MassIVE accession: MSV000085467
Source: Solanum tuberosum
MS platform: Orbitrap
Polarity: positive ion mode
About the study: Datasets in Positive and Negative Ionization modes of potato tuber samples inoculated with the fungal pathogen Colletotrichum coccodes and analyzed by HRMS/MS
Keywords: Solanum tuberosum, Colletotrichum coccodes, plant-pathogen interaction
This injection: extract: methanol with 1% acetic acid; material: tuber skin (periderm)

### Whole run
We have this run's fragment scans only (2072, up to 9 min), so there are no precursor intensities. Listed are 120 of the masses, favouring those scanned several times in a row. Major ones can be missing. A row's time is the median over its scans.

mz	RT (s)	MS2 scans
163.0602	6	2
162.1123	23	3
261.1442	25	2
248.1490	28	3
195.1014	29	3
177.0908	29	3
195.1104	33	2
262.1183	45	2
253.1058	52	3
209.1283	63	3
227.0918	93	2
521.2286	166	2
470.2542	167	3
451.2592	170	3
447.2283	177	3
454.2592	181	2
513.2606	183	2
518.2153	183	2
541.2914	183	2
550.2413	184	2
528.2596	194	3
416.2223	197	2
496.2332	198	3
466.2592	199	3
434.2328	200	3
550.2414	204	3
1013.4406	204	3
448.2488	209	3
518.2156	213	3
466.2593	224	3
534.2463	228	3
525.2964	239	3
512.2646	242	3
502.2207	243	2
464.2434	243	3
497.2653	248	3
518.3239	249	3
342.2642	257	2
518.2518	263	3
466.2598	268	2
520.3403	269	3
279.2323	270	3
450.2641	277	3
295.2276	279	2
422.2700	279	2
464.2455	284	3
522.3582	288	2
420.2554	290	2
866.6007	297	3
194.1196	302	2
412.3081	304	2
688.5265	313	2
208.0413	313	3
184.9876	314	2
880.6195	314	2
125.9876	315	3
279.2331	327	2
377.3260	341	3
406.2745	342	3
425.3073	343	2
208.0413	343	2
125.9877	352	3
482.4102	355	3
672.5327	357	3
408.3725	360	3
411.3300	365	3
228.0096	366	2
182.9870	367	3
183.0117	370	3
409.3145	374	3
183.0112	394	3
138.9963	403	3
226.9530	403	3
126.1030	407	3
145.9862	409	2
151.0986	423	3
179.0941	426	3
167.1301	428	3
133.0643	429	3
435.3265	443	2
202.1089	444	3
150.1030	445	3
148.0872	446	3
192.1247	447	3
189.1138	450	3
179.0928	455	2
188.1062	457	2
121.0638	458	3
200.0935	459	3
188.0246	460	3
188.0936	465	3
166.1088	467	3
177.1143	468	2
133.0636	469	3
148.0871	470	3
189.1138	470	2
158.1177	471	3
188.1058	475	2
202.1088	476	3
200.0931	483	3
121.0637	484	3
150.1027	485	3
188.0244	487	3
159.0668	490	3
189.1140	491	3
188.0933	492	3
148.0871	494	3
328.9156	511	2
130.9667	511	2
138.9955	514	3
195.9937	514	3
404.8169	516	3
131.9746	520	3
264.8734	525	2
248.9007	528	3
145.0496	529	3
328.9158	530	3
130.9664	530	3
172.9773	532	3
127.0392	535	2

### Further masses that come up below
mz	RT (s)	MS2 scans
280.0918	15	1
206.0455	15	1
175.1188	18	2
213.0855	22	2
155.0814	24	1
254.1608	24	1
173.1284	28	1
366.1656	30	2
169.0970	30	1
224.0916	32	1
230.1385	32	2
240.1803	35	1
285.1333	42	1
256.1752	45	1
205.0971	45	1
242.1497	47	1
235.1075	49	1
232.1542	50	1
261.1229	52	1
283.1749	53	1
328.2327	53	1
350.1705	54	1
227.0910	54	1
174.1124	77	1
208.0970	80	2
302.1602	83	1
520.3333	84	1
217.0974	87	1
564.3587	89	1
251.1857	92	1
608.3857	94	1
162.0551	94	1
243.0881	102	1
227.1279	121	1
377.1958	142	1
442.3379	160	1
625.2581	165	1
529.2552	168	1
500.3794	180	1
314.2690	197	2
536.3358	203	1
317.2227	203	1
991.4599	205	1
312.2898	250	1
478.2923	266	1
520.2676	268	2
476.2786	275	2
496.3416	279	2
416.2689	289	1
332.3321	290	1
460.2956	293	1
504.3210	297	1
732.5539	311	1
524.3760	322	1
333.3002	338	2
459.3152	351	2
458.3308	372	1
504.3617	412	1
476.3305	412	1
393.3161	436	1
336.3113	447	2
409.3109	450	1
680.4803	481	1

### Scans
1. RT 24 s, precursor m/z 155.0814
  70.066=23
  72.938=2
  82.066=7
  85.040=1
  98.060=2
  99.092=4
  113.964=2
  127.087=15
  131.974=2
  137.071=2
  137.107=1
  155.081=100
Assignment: Cyclo-prolylglycine, O=C1NCC(=O)N2CCCC12 or a close isomer (C7H10N2O2, [M+H]+). Confidence 0.90. Class: Carboxylic acids and derivatives.
Peak formulas, by exact mass:
  155.081 = C7H11N2O2+ precursor
  137.071 = C7H9N2O+ loss of H2O
  127.087 = C6H11N2O+ loss of CO
  99.092 = C5H11N2+ loss of C2O2
  98.060 = C5H8NO+ loss of C2H3NO
  85.040 = C3H5N2O+ loss of C4H6O
  82.066 = C5H8N+ loss of C2H3NO2
  70.066 = C4H8N+ loss of C3H3NO2

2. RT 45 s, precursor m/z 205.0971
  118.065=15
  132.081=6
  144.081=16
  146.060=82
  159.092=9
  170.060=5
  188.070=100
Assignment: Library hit: Tryptophan; C11H12N2O2; [M+H]+; NC(Cc1c[nH]c2ccccc12)C(=O)O. The spectrum does not separate it from O=C(O)CNCc1c[nH]c2ccccc12. (Indoles and derivatives).
Peak formulas, by exact mass:
  188.070 = C11H10NO2+ loss of NH3
  170.060 = C11H8NO+ loss of H2O + NH3
  159.092 = C10H11N2+ loss of CH2O2
  146.060 = C9H8NO+ loss of C2H5NO
  144.081 = C10H10N+ loss of CH3NO2
  132.081 = C9H10N+ loss of C2H3NO2
  118.065 = C8H8N+ loss of C3H5NO2

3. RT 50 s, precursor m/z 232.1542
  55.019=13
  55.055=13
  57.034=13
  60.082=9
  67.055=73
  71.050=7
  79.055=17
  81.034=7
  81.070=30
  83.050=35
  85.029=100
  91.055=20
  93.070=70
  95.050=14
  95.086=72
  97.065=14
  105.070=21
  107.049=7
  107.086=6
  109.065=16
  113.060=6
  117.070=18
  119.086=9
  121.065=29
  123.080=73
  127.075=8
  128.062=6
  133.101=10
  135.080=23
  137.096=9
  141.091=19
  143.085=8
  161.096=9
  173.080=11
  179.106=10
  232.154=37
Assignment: CAR 4:0, C11H21NO4, [M+H]+; acylcarnitine by its class-specific fragments. The spectrum gives chain length, not branching or attachment site.
Peak formulas, by exact mass:
  232.154 = C11H22NO4+ precursor
  179.106 = C11H15O2+ loss of 2 H2O + NH3
  173.080 = C8H13O4+ loss of C3H9N
  161.096 = C11H13O+
  143.085 = C11H11+
  141.091 = C8H13O2+ loss of C3H9NO2
  137.096 = C9H13O+
  135.080 = C9H11O+
  133.101 = C10H13+
  127.075 = C7H11O2+ loss of C4H11NO2
  123.080 = C8H11O+
  121.065 = C8H9O+
  119.086 = C9H11+
  117.070 = C9H9+
  113.060 = C6H9O2+ loss of C5H13NO2
  109.065 = C7H9O+
  107.086 = C8H11+
  107.049 = C7H7O+
  105.070 = C8H9+
  97.065 = C6H9O+ loss of C5H13NO3
  95.086 = C7H11+ loss of C4H11NO4
  95.050 = C6H7O+
  93.070 = C7H9+
  91.055 = C7H7+
  85.029 = C4H5O2+ loss of C7H17NO2
  83.050 = C5H7O+ loss of C6H15NO3
  81.070 = C6H9+ loss of C5H13NO4
  81.034 = C5H5O+
  79.055 = C6H7+
  71.050 = C4H7O+ loss of C7H15NO3
  67.055 = C5H7+ loss of C6H15NO4
  60.082 = C3H10N+ loss of C8H12O4
  57.034 = C3H5O+ loss of C8H17NO3
  55.055 = C4H7+ loss of C7H15NO4
  55.019 = C3H3O+ loss of C8H19NO3

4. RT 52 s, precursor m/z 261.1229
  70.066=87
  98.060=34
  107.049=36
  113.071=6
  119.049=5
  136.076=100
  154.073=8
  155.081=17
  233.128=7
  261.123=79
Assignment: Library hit: cyclo(tyrosyl-prolyl); C14H16N2O3; [M+H]+; O=C1C(Cc2ccc(O)cc2)N=C(O)C2CCCN12. No standard was run, so an isomer is possible.
Peak formulas, by exact mass:
  261.123 = C14H17N2O3+ precursor
  233.128 = C13H17N2O2+ loss of CO
  155.081 = C7H11N2O2+ loss of C7H6O
  136.076 = C8H10NO+ tyrosine immonium
  119.049 = C8H7O+ loss of C6H10N2O2
  113.071 = C5H9N2O+ loss of C9H8O2
  107.049 = C7H7O+ hydroxybenzyl
  98.060 = C5H8NO+ loss of C9H9NO2
  70.066 = C4H8N+ pyrrolinium (proline/pyrrolidine immonium)

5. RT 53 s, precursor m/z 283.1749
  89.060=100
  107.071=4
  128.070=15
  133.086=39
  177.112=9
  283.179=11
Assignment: [M+H]+, C12H26O7, OCCOCCOCCOCCOCCOCCO, Hexaethylene glycol [level 2]. Compound class: Organic oxygen compounds / Organooxygen compounds.
Peak formulas, by exact mass:
  283.179 = C12H27O7+ precursor
  177.112 = C8H17O4+ loss of C4H10O3
  133.086 = C6H13O3+ loss of C6H14O4
  89.060 = C4H9O2+ loss of C8H18O5

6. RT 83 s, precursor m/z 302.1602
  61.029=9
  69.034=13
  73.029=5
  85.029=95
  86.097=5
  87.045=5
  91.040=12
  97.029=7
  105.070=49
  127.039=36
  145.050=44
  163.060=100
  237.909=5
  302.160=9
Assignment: [M+NH4]+ of C14H20O6; probably Phenylethyl 2-Glucoside, OCC1OC(OCCc2ccccc2)C(O)C(O)C1O or a near isomer. Confidence 0.90.
Peak formulas, by exact mass:
  302.160 = C14H24NO6+ precursor
  163.060 = C6H11O5+ loss of C8H13NO
  145.050 = C6H9O4+ loss of C8H15NO2
  127.039 = C6H7O3+ loss of C8H17NO3
  105.070 = C8H9+ loss of C6H15NO6
  97.029 = C5H5O2+
  91.040 = C3H7O3+
  87.045 = C4H7O2+
  85.029 = C4H5O2+
  73.029 = C3H5O2+
  69.034 = C4H5O+
  61.029 = C2H5O2+

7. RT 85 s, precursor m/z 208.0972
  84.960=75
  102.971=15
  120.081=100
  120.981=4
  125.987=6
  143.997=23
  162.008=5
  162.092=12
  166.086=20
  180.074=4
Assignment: [M+H]+ of C11H13NO3: N-acetylphenylalanine, CC(=O)NC(Cc1ccccc1)C(=O)O. Confidence 0.93. Class: Carboxylic acids and derivatives.
Structure candidates for C11H13NO3 [M+H]+, most likely first:
  0.93 N-acetylphenylalanine, CC(=O)NC(Cc1ccccc1)C(=O)O
  0.07 not listed
Peak formulas, by exact mass:
  166.086 = C9H12NO2+ loss of C2H2O
  162.092 = C10H12NO+ loss of CH2O2
  120.081 = C8H10N+ phenylalanine immonium

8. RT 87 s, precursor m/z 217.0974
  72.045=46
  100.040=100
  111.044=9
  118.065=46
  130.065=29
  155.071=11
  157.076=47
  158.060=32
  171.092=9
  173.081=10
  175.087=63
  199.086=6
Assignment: Tentatively N-Acetyl-beta-oxotryptamine, CC(=O)NCC(=O)c1c[nH]c2ccccc12 (C12H12N2O2, [M+H]+). Confidence 0.69. Class: Indoles and derivatives.
Structure candidates for C12H12N2O2 [M+H]+, most likely first:
  0.69 N-Acetyl-beta-oxotryptamine, CC(=O)NCC(=O)c1c[nH]c2ccccc12
  0.04 N-[(1S)-1-(1H-indol-3-yl)-2-oxoethyl]acetamide, CC(=O)NC(C=O)c1c[nH]c2ccccc12
  0.27 not listed
Peak formulas, by exact mass:
  199.086 = C12H11N2O+ loss of H2O
  175.087 = C10H11N2O+ loss of C2H2O
  171.092 = C11H11N2+ loss of CH2O2
  158.060 = C10H8NO+ loss of C2H5NO
  157.076 = C10H9N2+ loss of C2H4O2
  130.065 = C9H8N+ loss of C3H5NO2
  118.065 = C8H8N+ loss of C4H5NO2
  111.044 = C6H7O2+ loss of C6H6N2
  100.040 = C4H6NO2+ loss of C8H7N
  72.045 = C3H6NO+ loss of C9H7NO

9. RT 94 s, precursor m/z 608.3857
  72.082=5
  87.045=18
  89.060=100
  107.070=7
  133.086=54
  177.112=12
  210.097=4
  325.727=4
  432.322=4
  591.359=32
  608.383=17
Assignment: [M+NH4]+ of C26H54O14: HO-PEG13-OH, OCCOCCOCCOCCOCCOCCOCCOCCOCCOCCOCCOCCOCCO. Confidence 0.94. Class: Organooxygen compounds.
Structure candidates for C26H54O14 [M+NH4]+, most likely first:
  0.94 HO-PEG13-OH, OCCOCCOCCOCCOCCOCCOCCOCCOCCOCCOCCOCCOCCO
  0.06 not listed
Peak formulas, by exact mass:
  608.383 = C26H58NO14+ precursor
  591.359 = C26H55O14+ loss of NH3
  210.097 = C7H16NO6+
  177.112 = C8H17O4+
  133.086 = C6H13O3+
  107.070 = C4H11O3+
  89.060 = C4H9O2+
  87.045 = C4H7O2+

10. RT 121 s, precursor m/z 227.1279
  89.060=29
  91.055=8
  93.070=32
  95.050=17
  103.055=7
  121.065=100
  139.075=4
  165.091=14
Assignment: [M+H]+ of C12H18O4, probably 2-[2-(2-phenoxyethoxy)ethoxy]ethanol, OCCOCCOCCOc1ccccc1. Confidence 0.74. Class: Phenol ethers.
Structure candidates for C12H18O4 [M+H]+, most likely first:
  0.74 2-[2-(2-phenoxyethoxy)ethoxy]ethanol, OCCOCCOCCOc1ccccc1
  0.26 not listed
Peak formulas, by exact mass:
  165.091 = C10H13O2+ loss of C2H6O2
  139.075 = C8H11O2+ loss of C4H8O2
  121.065 = C8H9O+ loss of C4H10O3
  103.055 = C8H7+
  95.050 = C6H7O+ loss of C6H12O3
  93.070 = C7H9+ loss of C5H10O4
  91.055 = C7H7+ loss of C5H12O4
  89.060 = C4H9O2+ loss of C8H10O2

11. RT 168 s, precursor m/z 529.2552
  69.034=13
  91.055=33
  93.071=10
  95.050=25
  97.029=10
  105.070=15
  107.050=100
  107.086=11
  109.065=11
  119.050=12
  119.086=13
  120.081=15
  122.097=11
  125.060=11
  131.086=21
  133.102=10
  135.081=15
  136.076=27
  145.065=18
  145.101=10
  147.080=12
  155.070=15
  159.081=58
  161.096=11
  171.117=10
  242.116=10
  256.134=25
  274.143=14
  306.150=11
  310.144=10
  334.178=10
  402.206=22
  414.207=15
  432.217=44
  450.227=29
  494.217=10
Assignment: Tentatively Scoparasin C, CC1CC=CC2C3OC3(C)C(C)C3C(Cc4ccc(O)cc4)NC(=O)C23OC(=O)OC=CC(C)(O)C1=O or a related isomer (C28H33NO8, [M+NH4]+). Confidence 0.51.
Peak formulas, by exact mass:
  494.217 = C28H32NO7+ loss of H2O + NH3
  450.227 = C27H32NO5+ loss of CH5NO3
  432.217 = C27H30NO4+
  414.207 = C27H28NO3+
  402.206 = C26H28NO3+
  334.178 = C19H26O5+•
  310.144 = C19H20NO3+
  306.150 = C20H20NO2+
  274.143 = C16H20NO3+
  256.134 = C16H18NO2+
  171.117 = C13H15+
  161.096 = C11H13O+
  159.081 = C11H11O+
  155.070 = C8H11O3+
  147.080 = C10H11O+
  145.101 = C11H13+
  145.065 = C10H9O+
  136.076 = C8H10NO+
  135.081 = C9H11O+
  133.102 = C10H13+
  131.086 = C10H11+
  125.060 = C7H9O2+
  122.097 = C8H12N+
  120.081 = C8H10N+
  119.086 = C9H11+
  119.050 = C8H7O+
  109.065 = C7H9O+
  107.086 = C8H11+
  107.050 = C7H7O+
  105.070 = C8H9+
  97.029 = C5H5O2+
  95.050 = C6H7O+
  93.071 = C7H9+
  91.055 = C7H7+
  69.034 = C4H5O+

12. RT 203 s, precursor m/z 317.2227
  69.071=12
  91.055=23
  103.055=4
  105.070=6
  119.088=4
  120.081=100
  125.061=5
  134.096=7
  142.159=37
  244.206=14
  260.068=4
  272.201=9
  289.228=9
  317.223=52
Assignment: Tentatively 3-benzyl-6-octylpiperazine-2,5-dione, CCCCCCCCC1NC(=O)C(Cc2ccccc2)NC1=O or a related isomer (C19H28N2O2, [M+H]+). Confidence 0.51.
Peak formulas, by exact mass:
  317.223 = C19H29N2O2+ precursor
  289.228 = C18H29N2O+ loss of CO
  272.201 = C18H26NO+ loss of CH3NO
  244.206 = C17H26N+ loss of C2H3NO2
  142.159 = C9H20N+ loss of C10H9NO2
  134.096 = C9H12N+ loss of C10H17NO2
  125.061 = C7H9O2+ loss of C12H20N2
  120.081 = C8H10N+ loss of C11H19NO2
  105.070 = C8H9+
  103.055 = C8H7+
  91.055 = C7H7+
  69.071 = C5H9+

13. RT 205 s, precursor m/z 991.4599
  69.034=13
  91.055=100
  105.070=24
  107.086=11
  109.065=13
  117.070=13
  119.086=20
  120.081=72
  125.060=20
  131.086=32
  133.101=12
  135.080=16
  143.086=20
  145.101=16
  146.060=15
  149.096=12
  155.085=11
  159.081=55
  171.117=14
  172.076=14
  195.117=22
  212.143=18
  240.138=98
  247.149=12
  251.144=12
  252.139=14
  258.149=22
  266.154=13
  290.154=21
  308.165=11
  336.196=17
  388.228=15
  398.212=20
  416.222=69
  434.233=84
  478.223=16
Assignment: [2M+H]+ of C28H33NO7; probably Cytochalasine, CC1CC=CC2C3OC3(C)C(C)C3C(Cc4ccccc4)NC(=O)C23OC(=O)OC=CC(C)(O)C1=O or a near isomer. This ion alone may not settle the call. Confidence 0.76.
Peak formulas, by exact mass:
  478.223 = C28H32NO6+
  434.233 = C27H32NO4+
  416.222 = C27H30NO3+
  398.212 = C27H28NO2+
  388.228 = C26H30NO2+
  336.196 = C22H26NO2+
  308.165 = C20H22NO2+
  290.154 = C20H20NO+
  266.154 = C18H20NO+
  258.149 = C16H20NO2+
  252.139 = C17H18NO+
  251.144 = C18H19O+
  247.149 = C19H19+
  240.138 = C16H18NO+
  212.143 = C15H18N+
  195.117 = C15H15+
  172.076 = C11H10NO+
  171.117 = C13H15+
  159.081 = C11H11O+
  149.096 = C10H13O+
  146.060 = C9H8NO+
  145.101 = C11H13+
  143.086 = C11H11+
  135.080 = C9H11O+
  133.101 = C10H13+
  131.086 = C10H11+
  125.060 = C7H9O2+
  120.081 = C8H10N+
  119.086 = C9H11+
  117.070 = C9H9+
  109.065 = C7H9O+
  107.086 = C8H11+
  105.070 = C8H9+
  91.055 = C7H7+
  69.034 = C4H5O+

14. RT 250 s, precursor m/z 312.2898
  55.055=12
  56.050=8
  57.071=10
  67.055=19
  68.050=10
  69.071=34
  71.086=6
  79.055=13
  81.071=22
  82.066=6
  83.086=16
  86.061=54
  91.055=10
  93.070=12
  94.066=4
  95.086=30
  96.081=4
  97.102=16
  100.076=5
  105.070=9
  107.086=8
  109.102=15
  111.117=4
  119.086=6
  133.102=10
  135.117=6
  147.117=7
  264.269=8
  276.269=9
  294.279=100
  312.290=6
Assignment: Tentatively the lipid SPB 19:2;O2 (C19H37NO2, [M+H]+). Confidence 0.87.
Peak formulas, by exact mass:
  312.290 = C19H38NO2+ precursor
  294.279 = C19H36NO+ loss of H2O
  276.269 = C19H34N+ loss of 2 H2O
  264.269 = C18H34N+ loss of CH4O2
  147.117 = C11H15+
  135.117 = C10H15+
  133.102 = C10H13+
  119.086 = C9H11+
  111.117 = C8H15+
  109.102 = C8H13+
  107.086 = C8H11+
  105.070 = C8H9+
  100.076 = C5H10NO+
  97.102 = C7H13+
  96.081 = C6H10N+
  95.086 = C7H11+
  94.066 = C6H8N+
  93.070 = C7H9+
  91.055 = C7H7+
  86.061 = C4H8NO+
  83.086 = C6H11+
  82.066 = C5H8N+
  81.071 = C6H9+
  79.055 = C6H7+
  71.086 = C5H11+
  69.071 = C5H9+
  68.050 = C4H6N+
  67.055 = C5H7+
  57.071 = C4H9+
  56.050 = C3H6N+
  55.055 = C4H7+

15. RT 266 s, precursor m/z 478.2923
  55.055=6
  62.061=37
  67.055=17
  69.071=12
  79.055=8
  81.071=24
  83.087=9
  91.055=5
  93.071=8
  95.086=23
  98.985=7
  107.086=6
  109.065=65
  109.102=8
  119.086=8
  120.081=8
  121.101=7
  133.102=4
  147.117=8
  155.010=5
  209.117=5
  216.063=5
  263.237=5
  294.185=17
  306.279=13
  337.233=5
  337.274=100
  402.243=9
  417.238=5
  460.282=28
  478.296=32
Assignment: Level 3: LPE 18:2 | C23H44NO7P | [M+H]+. Double-bond position and branching are not determined.
Peak formulas, by exact mass:
  478.296 = C23H45NO7P+ precursor
  460.282 = C23H43NO6P+ loss of H2O
  402.243 = C20H37NO5P+ loss of C3H8O2
  337.274 = C21H37O3+ loss of C2H8NO4P
  306.279 = C20H36NO+ loss of C3H9O6P
  294.185 = C13H29NO4P+ loss of C10H16O3
  263.237 = C18H31O+
  216.063 = C5H15NO6P+
  209.117 = C12H17O3+
  155.010 = C3H8O5P+
  147.117 = C11H15+
  133.102 = C10H13+
  121.101 = C9H13+
  120.081 = C8H10N+
  119.086 = C9H11+
  109.102 = C8H13+
  109.065 = C7H9O+
  107.086 = C8H11+
  98.985 = H4O4P+
  95.086 = C7H11+
  93.071 = C7H9+
  91.055 = C7H7+
  83.087 = C6H11+
  81.071 = C6H9+
  79.055 = C6H7+
  69.071 = C5H9+
  67.055 = C5H7+
  62.061 = C2H8NO+
  55.055 = C4H7+

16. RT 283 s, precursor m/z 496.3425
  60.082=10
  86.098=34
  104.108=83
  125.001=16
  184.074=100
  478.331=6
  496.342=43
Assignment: Lipid: LPC 16:0 (C24H50NO7P, [M+H]+). The spectrum gives chain length, not branching or attachment site.
Peak formulas, by exact mass:
  496.342 = C24H51NO7P+ precursor
  478.331 = C24H49NO6P+ loss of H2O
  184.074 = C5H15NO4P+
  125.001 = C2H6O4P+
  104.108 = C5H14NO+
  86.098 = C5H12N+
  60.082 = C3H10N+

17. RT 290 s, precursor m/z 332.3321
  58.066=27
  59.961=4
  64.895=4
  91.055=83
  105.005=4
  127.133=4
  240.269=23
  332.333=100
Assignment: Benzyl-dimethyl-tetradecylammonium, CCCCCCCCCCCCCC[N+](C)(C)Cc1ccccc1 or a close isomer (C23H42N, [M]+). Confidence 0.95.
Peak formulas, by exact mass:
  332.333 = C23H42N+ precursor
  240.269 = C16H34N+ loss of C7H8
  91.055 = C7H7+
  58.066 = C3H8N+

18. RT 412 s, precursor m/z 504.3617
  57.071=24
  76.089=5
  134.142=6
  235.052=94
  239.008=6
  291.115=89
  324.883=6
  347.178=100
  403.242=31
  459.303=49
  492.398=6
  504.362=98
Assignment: Tentatively bis(2,4-ditert-butylphenyl) ethyl phosphite, CCOP(Oc1ccc(C(C)(C)C)cc1C(C)(C)C)Oc1ccc(C(C)(C)C)cc1C(C)(C)C (C30H47O3P, [M+NH4]+). Confidence 0.62.
Structure candidates for C30H47O3P [M+NH4]+, most likely first:
  0.62 bis(2,4-ditert-butylphenyl) ethyl phosphite, CCOP(Oc1ccc(C(C)(C)C)cc1C(C)(C)C)Oc1ccc(C(C)(C)C)cc1C(C)(C)C
  0.38 not listed
Peak formulas, by exact mass:
  504.362 = C30H51NO3P+ precursor
  459.303 = C28H44O3P+ loss of C2H7N
  403.242 = C24H36O3P+ loss of C6H15N
  347.178 = C20H28O3P+ loss of C10H23N
  291.115 = C16H20O3P+
  235.052 = C12H12O3P+
  57.071 = C4H9+

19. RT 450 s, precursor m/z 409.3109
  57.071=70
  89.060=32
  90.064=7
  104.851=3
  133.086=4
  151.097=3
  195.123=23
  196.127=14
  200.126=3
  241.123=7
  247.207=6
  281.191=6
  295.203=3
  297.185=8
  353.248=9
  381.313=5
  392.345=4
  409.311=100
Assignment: Tentatively CC(C)(C)C1=CC(=C2C=C(C(C)(C)C)C(=O)C(C(C)(C)C)=C2)C=C(C(C)(C)C)C1=O (C28H40O2, [M+H]+). Confidence 0.66. Class: Prenol lipids.
Structure candidates for C28H40O2 [M+H]+, most likely first:
  0.66 CC(C)(C)C1=CC(=C2C=C(C(C)(C)C)C(=O)C(C(C)(C)C)=C2)C=C(C(C)(C)C)C1=O
  0.34 not listed
Peak formulas, by exact mass:
  409.311 = C28H41O2+ precursor
  381.313 = C27H41O+ loss of CO
  353.248 = C24H33O2+ loss of C4H8
  297.185 = C20H25O2+ loss of C8H16
  281.191 = C20H25O+ loss of C8H16O
  247.207 = C17H27O+ loss of C11H14O
  241.123 = C16H17O2+ loss of C12H24
  57.071 = C4H9+

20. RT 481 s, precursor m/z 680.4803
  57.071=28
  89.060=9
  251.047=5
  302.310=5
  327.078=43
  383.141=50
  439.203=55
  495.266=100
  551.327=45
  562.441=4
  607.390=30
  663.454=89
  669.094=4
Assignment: [M+NH4]+ of C42H63O4P, probably Tris(2,4-di-tert-butylphenyl)phosphate, CC(C)(C)c1ccc(OP(=O)(Oc2ccc(C(C)(C)C)cc2C(C)(C)C)Oc2ccc(C(C)(C)C)cc2C(C)(C)C)c(C(C)(C)C)c1. Confidence 0.83. Class: Organic phosphoric acids and derivatives.
Structure candidates for C42H63O4P [M+NH4]+, most likely first:
  0.83 Tris(2,4-di-tert-butylphenyl)phosphate, CC(C)(C)c1ccc(OP(=O)(Oc2ccc(C(C)(C)C)cc2C(C)(C)C)Oc2ccc(C(C)(C)C)cc2C(C)(C)C)c(C(C)(C)C)c1
  0.17 not listed
Peak formulas, by exact mass:
  663.454 = C42H64O4P+ loss of NH3
  607.390 = C38H56O4P+ loss of C4H11N
  551.327 = C34H48O4P+ loss of C8H19N
  495.266 = C30H40O4P+ loss of C12H27N
  439.203 = C26H32O4P+
  383.141 = C22H24O4P+
  327.078 = C18H16O4P+
  251.047 = C12H12O4P+
  57.071 = C4H9+

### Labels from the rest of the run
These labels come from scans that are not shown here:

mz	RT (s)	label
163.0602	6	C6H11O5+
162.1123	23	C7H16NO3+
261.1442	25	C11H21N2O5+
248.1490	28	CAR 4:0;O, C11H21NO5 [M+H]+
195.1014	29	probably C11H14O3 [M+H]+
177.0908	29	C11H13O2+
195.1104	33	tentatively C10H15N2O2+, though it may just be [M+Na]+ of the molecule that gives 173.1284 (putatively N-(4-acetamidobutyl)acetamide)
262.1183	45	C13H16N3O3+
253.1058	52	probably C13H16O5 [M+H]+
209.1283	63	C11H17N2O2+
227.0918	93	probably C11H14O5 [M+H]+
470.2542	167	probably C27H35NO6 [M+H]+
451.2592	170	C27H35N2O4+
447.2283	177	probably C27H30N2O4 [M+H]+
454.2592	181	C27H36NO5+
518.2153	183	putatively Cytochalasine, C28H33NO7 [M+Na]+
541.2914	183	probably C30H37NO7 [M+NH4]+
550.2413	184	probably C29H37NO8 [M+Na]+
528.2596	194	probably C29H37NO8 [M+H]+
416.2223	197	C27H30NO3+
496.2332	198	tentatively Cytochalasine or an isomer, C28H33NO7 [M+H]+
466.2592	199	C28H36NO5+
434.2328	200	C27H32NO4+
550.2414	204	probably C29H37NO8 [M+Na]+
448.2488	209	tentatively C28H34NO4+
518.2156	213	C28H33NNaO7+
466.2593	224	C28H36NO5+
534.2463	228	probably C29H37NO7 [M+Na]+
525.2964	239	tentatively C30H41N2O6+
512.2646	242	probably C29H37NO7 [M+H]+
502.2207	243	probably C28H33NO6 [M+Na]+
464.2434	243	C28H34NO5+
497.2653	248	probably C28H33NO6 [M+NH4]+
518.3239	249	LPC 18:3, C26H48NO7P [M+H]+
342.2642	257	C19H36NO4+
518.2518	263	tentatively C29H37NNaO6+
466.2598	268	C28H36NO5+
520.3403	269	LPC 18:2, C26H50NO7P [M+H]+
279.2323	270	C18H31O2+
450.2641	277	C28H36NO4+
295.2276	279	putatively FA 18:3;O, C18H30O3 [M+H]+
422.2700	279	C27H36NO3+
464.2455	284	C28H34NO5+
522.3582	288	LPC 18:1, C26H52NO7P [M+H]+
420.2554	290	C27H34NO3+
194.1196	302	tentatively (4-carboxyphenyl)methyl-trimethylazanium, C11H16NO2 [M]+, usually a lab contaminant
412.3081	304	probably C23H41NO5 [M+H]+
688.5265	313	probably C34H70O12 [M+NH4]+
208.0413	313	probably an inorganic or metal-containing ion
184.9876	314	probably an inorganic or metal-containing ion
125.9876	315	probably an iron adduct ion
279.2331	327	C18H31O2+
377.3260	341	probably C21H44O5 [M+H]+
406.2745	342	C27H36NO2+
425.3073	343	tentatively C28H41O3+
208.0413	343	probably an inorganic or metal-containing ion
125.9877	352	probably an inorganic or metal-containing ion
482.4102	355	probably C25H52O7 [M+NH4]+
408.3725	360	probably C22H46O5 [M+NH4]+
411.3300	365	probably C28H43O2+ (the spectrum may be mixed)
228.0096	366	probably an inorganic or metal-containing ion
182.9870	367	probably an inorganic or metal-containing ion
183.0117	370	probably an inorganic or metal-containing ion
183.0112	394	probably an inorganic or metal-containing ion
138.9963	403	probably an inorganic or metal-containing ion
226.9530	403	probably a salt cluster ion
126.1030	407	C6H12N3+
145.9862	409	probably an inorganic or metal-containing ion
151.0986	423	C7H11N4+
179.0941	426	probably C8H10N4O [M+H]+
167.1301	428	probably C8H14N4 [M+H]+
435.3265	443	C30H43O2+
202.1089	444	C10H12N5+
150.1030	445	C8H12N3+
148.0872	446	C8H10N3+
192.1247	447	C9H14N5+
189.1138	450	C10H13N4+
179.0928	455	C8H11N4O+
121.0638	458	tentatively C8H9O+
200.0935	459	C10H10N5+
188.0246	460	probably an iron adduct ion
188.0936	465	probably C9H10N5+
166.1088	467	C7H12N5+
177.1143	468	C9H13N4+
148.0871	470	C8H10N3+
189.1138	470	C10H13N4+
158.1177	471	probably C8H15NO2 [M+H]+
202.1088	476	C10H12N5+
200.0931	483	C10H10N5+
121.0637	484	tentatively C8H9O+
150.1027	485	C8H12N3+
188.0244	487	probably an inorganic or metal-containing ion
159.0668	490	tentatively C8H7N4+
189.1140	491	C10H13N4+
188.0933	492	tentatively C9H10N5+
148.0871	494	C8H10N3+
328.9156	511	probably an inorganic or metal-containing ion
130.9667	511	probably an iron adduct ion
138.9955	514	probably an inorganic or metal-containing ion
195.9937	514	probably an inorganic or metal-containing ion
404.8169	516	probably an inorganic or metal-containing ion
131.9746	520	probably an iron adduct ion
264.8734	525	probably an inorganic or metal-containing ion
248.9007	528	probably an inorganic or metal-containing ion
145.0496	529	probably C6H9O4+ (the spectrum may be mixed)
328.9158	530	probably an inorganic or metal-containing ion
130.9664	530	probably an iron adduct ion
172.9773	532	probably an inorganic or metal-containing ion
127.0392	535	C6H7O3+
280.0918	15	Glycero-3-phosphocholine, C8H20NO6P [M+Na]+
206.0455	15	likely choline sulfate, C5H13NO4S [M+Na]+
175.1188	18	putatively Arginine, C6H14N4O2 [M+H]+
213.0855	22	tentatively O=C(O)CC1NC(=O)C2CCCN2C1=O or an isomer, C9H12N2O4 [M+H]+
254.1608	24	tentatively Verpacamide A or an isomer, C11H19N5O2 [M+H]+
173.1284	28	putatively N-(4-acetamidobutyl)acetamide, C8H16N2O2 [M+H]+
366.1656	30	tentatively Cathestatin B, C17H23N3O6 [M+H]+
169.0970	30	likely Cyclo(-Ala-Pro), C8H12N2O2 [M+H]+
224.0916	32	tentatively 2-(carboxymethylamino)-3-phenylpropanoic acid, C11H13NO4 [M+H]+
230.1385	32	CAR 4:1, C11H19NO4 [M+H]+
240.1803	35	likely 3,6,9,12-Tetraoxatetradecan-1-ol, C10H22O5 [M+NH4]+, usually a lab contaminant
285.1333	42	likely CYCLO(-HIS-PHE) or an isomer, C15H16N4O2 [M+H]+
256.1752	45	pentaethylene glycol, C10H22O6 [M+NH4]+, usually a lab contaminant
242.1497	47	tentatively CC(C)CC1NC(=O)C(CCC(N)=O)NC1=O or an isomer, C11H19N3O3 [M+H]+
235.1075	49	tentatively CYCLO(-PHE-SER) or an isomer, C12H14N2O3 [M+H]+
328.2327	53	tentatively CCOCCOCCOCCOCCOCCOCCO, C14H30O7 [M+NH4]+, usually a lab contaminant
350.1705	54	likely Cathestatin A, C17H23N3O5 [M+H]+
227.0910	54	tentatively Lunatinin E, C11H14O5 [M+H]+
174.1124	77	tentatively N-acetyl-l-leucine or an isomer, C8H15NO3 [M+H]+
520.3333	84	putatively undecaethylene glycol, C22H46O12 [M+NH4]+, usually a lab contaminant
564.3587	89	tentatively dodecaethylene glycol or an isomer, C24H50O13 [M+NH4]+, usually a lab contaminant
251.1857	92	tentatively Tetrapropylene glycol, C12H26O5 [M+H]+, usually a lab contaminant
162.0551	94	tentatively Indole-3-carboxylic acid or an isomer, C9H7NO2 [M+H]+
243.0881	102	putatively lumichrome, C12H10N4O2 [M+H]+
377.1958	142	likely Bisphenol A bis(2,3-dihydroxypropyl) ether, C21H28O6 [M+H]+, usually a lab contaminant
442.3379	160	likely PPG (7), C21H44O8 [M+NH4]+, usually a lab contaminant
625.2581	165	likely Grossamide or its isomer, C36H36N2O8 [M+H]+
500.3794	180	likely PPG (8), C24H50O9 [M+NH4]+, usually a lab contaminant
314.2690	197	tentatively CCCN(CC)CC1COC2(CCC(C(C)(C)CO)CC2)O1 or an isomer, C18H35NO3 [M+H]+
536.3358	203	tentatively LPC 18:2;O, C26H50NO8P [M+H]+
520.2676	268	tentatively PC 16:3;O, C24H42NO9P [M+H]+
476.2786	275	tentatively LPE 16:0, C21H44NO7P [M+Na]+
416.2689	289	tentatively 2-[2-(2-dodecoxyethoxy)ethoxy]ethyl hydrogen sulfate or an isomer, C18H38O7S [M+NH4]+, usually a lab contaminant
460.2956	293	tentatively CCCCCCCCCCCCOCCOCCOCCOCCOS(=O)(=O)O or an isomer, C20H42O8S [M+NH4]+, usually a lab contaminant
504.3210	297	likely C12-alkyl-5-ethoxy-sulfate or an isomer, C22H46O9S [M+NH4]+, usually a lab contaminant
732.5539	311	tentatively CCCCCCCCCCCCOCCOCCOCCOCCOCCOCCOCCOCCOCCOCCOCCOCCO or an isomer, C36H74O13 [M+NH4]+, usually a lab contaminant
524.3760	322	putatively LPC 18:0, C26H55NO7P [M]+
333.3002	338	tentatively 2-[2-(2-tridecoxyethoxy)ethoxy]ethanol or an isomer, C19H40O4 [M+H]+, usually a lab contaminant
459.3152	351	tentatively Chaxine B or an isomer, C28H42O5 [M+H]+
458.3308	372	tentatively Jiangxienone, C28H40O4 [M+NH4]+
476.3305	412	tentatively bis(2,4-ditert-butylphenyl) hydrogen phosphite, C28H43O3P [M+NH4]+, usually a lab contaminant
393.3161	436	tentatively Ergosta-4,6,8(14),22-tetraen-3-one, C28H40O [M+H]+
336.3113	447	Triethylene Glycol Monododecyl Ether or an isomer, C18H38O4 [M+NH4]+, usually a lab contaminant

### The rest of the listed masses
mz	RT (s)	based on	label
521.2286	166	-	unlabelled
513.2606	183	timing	probably [M+NH4]+ of the molecule that gives 518.2153 (putatively Cytochalasine)
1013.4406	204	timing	probably [2M+Na]+ of the molecule that gives 991.4599 (likely Cytochalasine or an isomer)
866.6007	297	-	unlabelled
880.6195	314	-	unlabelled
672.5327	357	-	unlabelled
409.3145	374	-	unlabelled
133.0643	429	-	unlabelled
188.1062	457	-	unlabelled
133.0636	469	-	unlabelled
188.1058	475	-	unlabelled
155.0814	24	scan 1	Cyclo-prolylglycine or an isomer, C7H10N2O2 [M+H]+
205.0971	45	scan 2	putatively Tryptophan or an isomer, C11H12N2O2 [M+H]+
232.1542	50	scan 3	CAR 4:0, C11H21NO4 [M+H]+
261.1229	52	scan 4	putatively cyclo(tyrosyl-prolyl), C14H16N2O3 [M+H]+
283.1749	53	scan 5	putatively Hexaethylene glycol, C12H26O7 [M+H]+, usually a lab contaminant
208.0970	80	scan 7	N-acetylphenylalanine, C11H13NO3 [M+H]+
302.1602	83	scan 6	likely Phenylethyl 2-Glucoside or an isomer, C14H20O6 [M+NH4]+
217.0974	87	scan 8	tentatively N-Acetyl-beta-oxotryptamine, C12H12N2O2 [M+H]+
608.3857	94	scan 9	HO-PEG13-OH, C26H54O14 [M+NH4]+, usually a lab contaminant
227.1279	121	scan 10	likely 2-[2-(2-phenoxyethoxy)ethoxy]ethanol, C12H18O4 [M+H]+, usually a lab contaminant
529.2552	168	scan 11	tentatively Scoparasin C or an isomer, C28H33NO8 [M+NH4]+
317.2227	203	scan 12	tentatively 3-benzyl-6-octylpiperazine-2,5-dione or an isomer, C19H28N2O2 [M+H]+
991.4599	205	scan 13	likely Cytochalasine or an isomer, C28H33NO7 [2M+H]+
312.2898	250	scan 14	tentatively SPB 19:2;O2, C19H37NO2 [M+H]+
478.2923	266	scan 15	LPE 18:2, C23H44NO7P [M+H]+
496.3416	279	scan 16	LPC 16:0, C24H50NO7P [M+H]+
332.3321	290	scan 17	Benzyl-dimethyl-tetradecylammonium or an isomer, C23H42N [M]+, usually a lab contaminant
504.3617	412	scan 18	tentatively bis(2,4-ditert-butylphenyl) ethyl phosphite, C30H47O3P [M+NH4]+, usually a lab contaminant
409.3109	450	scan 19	tentatively CC(C)(C)C1=CC(=C2C=C(C(C)(C)C)C(=O)C(C(C)(C)C)=C2)C=C(C(C)(C)C)C1=O, C28H40O2 [M+H]+, usually a lab contaminant
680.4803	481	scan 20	likely Tris(2,4-di-tert-butylphenyl)phosphate, C42H63O4P [M+NH4]+, usually a lab contaminant

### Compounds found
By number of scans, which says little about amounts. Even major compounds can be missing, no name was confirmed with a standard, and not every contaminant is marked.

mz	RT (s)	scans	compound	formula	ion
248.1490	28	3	CAR 4:0;O	C11H21NO5	[M+H]+
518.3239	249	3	LPC 18:3	C26H48NO7P	[M+H]+
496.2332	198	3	tentatively Cytochalasine or an isomer	C28H33NO7	[M+H]+
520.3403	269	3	LPC 18:2	C26H50NO7P	[M+H]+
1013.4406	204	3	likely Cytochalasine or an isomer	C28H33NO7	probably [2M+Na]+
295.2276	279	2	putatively FA 18:3;O	C18H30O3	[M+H]+
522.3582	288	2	LPC 18:1	C26H52NO7P	[M+H]+
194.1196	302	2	tentatively (4-carboxyphenyl)methyl-trimethylazanium, usually a lab contaminant	C11H16NO2	[M]+
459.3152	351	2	tentatively Chaxine B or an isomer	C28H42O5	[M+H]+
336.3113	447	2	Triethylene Glycol Monododecyl Ether or an isomer, usually a lab contaminant	C18H38O4	[M+NH4]+
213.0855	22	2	tentatively O=C(O)CC1NC(=O)C2CCCN2C1=O or an isomer	C9H12N2O4	[M+H]+
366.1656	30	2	tentatively Cathestatin B	C17H23N3O6	[M+H]+
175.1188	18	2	putatively Arginine	C6H14N4O2	[M+H]+
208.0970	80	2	N-acetylphenylalanine	C11H13NO3	[M+H]+
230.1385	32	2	CAR 4:1	C11H19NO4	[M+H]+
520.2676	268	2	tentatively PC 16:3;O	C24H42NO9P	[M+H]+
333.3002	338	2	tentatively 2-[2-(2-tridecoxyethoxy)ethoxy]ethanol or an isomer, usually a lab contaminant	C19H40O4	[M+H]+
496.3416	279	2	LPC 16:0	C24H50NO7P	[M+H]+
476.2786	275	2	tentatively LPE 16:0	C21H44NO7P	[M+Na]+
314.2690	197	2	tentatively CCCN(CC)CC1COC2(CCC(C(C)(C)CO)CC2)O1 or an isomer	C18H35NO3	[M+H]+
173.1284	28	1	putatively N-(4-acetamidobutyl)acetamide	C8H16N2O2	[M+H]+
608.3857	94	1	HO-PEG13-OH, usually a lab contaminant	C26H54O14	[M+NH4]+
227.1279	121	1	likely 2-[2-(2-phenoxyethoxy)ethoxy]ethanol, usually a lab contaminant	C12H18O4	[M+H]+
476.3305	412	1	tentatively bis(2,4-ditert-butylphenyl) hydrogen phosphite, usually a lab contaminant	C28H43O3P	[M+NH4]+
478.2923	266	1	LPE 18:2	C23H44NO7P	[M+H]+
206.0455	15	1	likely choline sulfate	C5H13NO4S	[M+Na]+
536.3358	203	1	tentatively LPC 18:2;O	C26H50NO8P	[M+H]+
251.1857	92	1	tentatively Tetrapropylene glycol, usually a lab contaminant	C12H26O5	[M+H]+
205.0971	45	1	putatively Tryptophan or an isomer	C11H12N2O2	[M+H]+
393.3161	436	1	tentatively Ergosta-4,6,8(14),22-tetraen-3-one	C28H40O	[M+H]+
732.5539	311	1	tentatively CCCCCCCCCCCCOCCOCCOCCOCCOCCOCCOCCOCCOCCOCCOCCOCCO or an isomer, usually a lab contaminant	C36H74O13	[M+NH4]+
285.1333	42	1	likely CYCLO(-HIS-PHE) or an isomer	C15H16N4O2	[M+H]+
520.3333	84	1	putatively undecaethylene glycol, usually a lab contaminant	C22H46O12	[M+NH4]+
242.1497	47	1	tentatively CC(C)CC1NC(=O)C(CCC(N)=O)NC1=O or an isomer	C11H19N3O3	[M+H]+
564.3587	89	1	tentatively dodecaethylene glycol or an isomer, usually a lab contaminant	C24H50O13	[M+NH4]+
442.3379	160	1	likely PPG (7), usually a lab contaminant	C21H44O8	[M+NH4]+
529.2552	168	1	tentatively Scoparasin C or an isomer	C28H33NO8	[M+NH4]+
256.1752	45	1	pentaethylene glycol, usually a lab contaminant	C10H22O6	[M+NH4]+
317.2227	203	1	tentatively 3-benzyl-6-octylpiperazine-2,5-dione or an isomer	C19H28N2O2	[M+H]+
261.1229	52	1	putatively cyclo(tyrosyl-prolyl)	C14H16N2O3	[M+H]+
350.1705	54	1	likely Cathestatin A	C17H23N3O5	[M+H]+
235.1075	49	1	tentatively CYCLO(-PHE-SER) or an isomer	C12H14N2O3	[M+H]+
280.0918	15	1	Glycero-3-phosphocholine	C8H20NO6P	[M+Na]+
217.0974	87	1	tentatively N-Acetyl-beta-oxotryptamine	C12H12N2O2	[M+H]+
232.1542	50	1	CAR 4:0	C11H21NO4	[M+H]+
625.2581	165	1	likely Grossamide or its isomer	C36H36N2O8	[M+H]+
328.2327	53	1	tentatively CCOCCOCCOCCOCCOCCOCCO, usually a lab contaminant	C14H30O7	[M+NH4]+
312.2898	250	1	tentatively SPB 19:2;O2	C19H37NO2	[M+H]+
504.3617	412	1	tentatively bis(2,4-ditert-butylphenyl) ethyl phosphite, usually a lab contaminant	C30H47O3P	[M+NH4]+
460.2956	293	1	tentatively CCCCCCCCCCCCOCCOCCOCCOCCOS(=O)(=O)O or an isomer, usually a lab contaminant	C20H42O8S	[M+NH4]+
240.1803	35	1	likely 3,6,9,12-Tetraoxatetradecan-1-ol, usually a lab contaminant	C10H22O5	[M+NH4]+
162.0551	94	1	tentatively Indole-3-carboxylic acid or an isomer	C9H7NO2	[M+H]+
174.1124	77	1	tentatively N-acetyl-l-leucine or an isomer	C8H15NO3	[M+H]+
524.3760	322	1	putatively LPC 18:0	C26H55NO7P	[M]+
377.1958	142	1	likely Bisphenol A bis(2,3-dihydroxypropyl) ether, usually a lab contaminant	C21H28O6	[M+H]+
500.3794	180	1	likely PPG (8), usually a lab contaminant	C24H50O9	[M+NH4]+
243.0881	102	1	putatively lumichrome	C12H10N4O2	[M+H]+
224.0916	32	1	tentatively 2-(carboxymethylamino)-3-phenylpropanoic acid	C11H13NO4	[M+H]+
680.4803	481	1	likely Tris(2,4-di-tert-butylphenyl)phosphate, usually a lab contaminant	C42H63O4P	[M+NH4]+
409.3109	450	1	tentatively CC(C)(C)C1=CC(=C2C=C(C(C)(C)C)C(=O)C(C(C)(C)C)=C2)C=C(C(C)(C)C)C1=O, usually a lab contaminant	C28H40O2	[M+H]+
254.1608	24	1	tentatively Verpacamide A or an isomer	C11H19N5O2	[M+H]+
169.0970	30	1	likely Cyclo(-Ala-Pro)	C8H12N2O2	[M+H]+
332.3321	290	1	Benzyl-dimethyl-tetradecylammonium or an isomer, usually a lab contaminant	C23H42N	[M]+
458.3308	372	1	tentatively Jiangxienone	C28H40O4	[M+NH4]+
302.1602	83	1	likely Phenylethyl 2-Glucoside or an isomer	C14H20O6	[M+NH4]+
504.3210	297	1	likely C12-alkyl-5-ethoxy-sulfate or an isomer, usually a lab contaminant	C22H46O9S	[M+NH4]+
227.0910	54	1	tentatively Lunatinin E	C11H14O5	[M+H]+
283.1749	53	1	putatively Hexaethylene glycol, usually a lab contaminant	C12H26O7	[M+H]+
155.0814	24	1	Cyclo-prolylglycine or an isomer	C7H10N2O2	[M+H]+
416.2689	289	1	tentatively 2-[2-(2-dodecoxyethoxy)ethoxy]ethyl hydrogen sulfate or an isomer, usually a lab contaminant	C18H38O7S	[M+NH4]+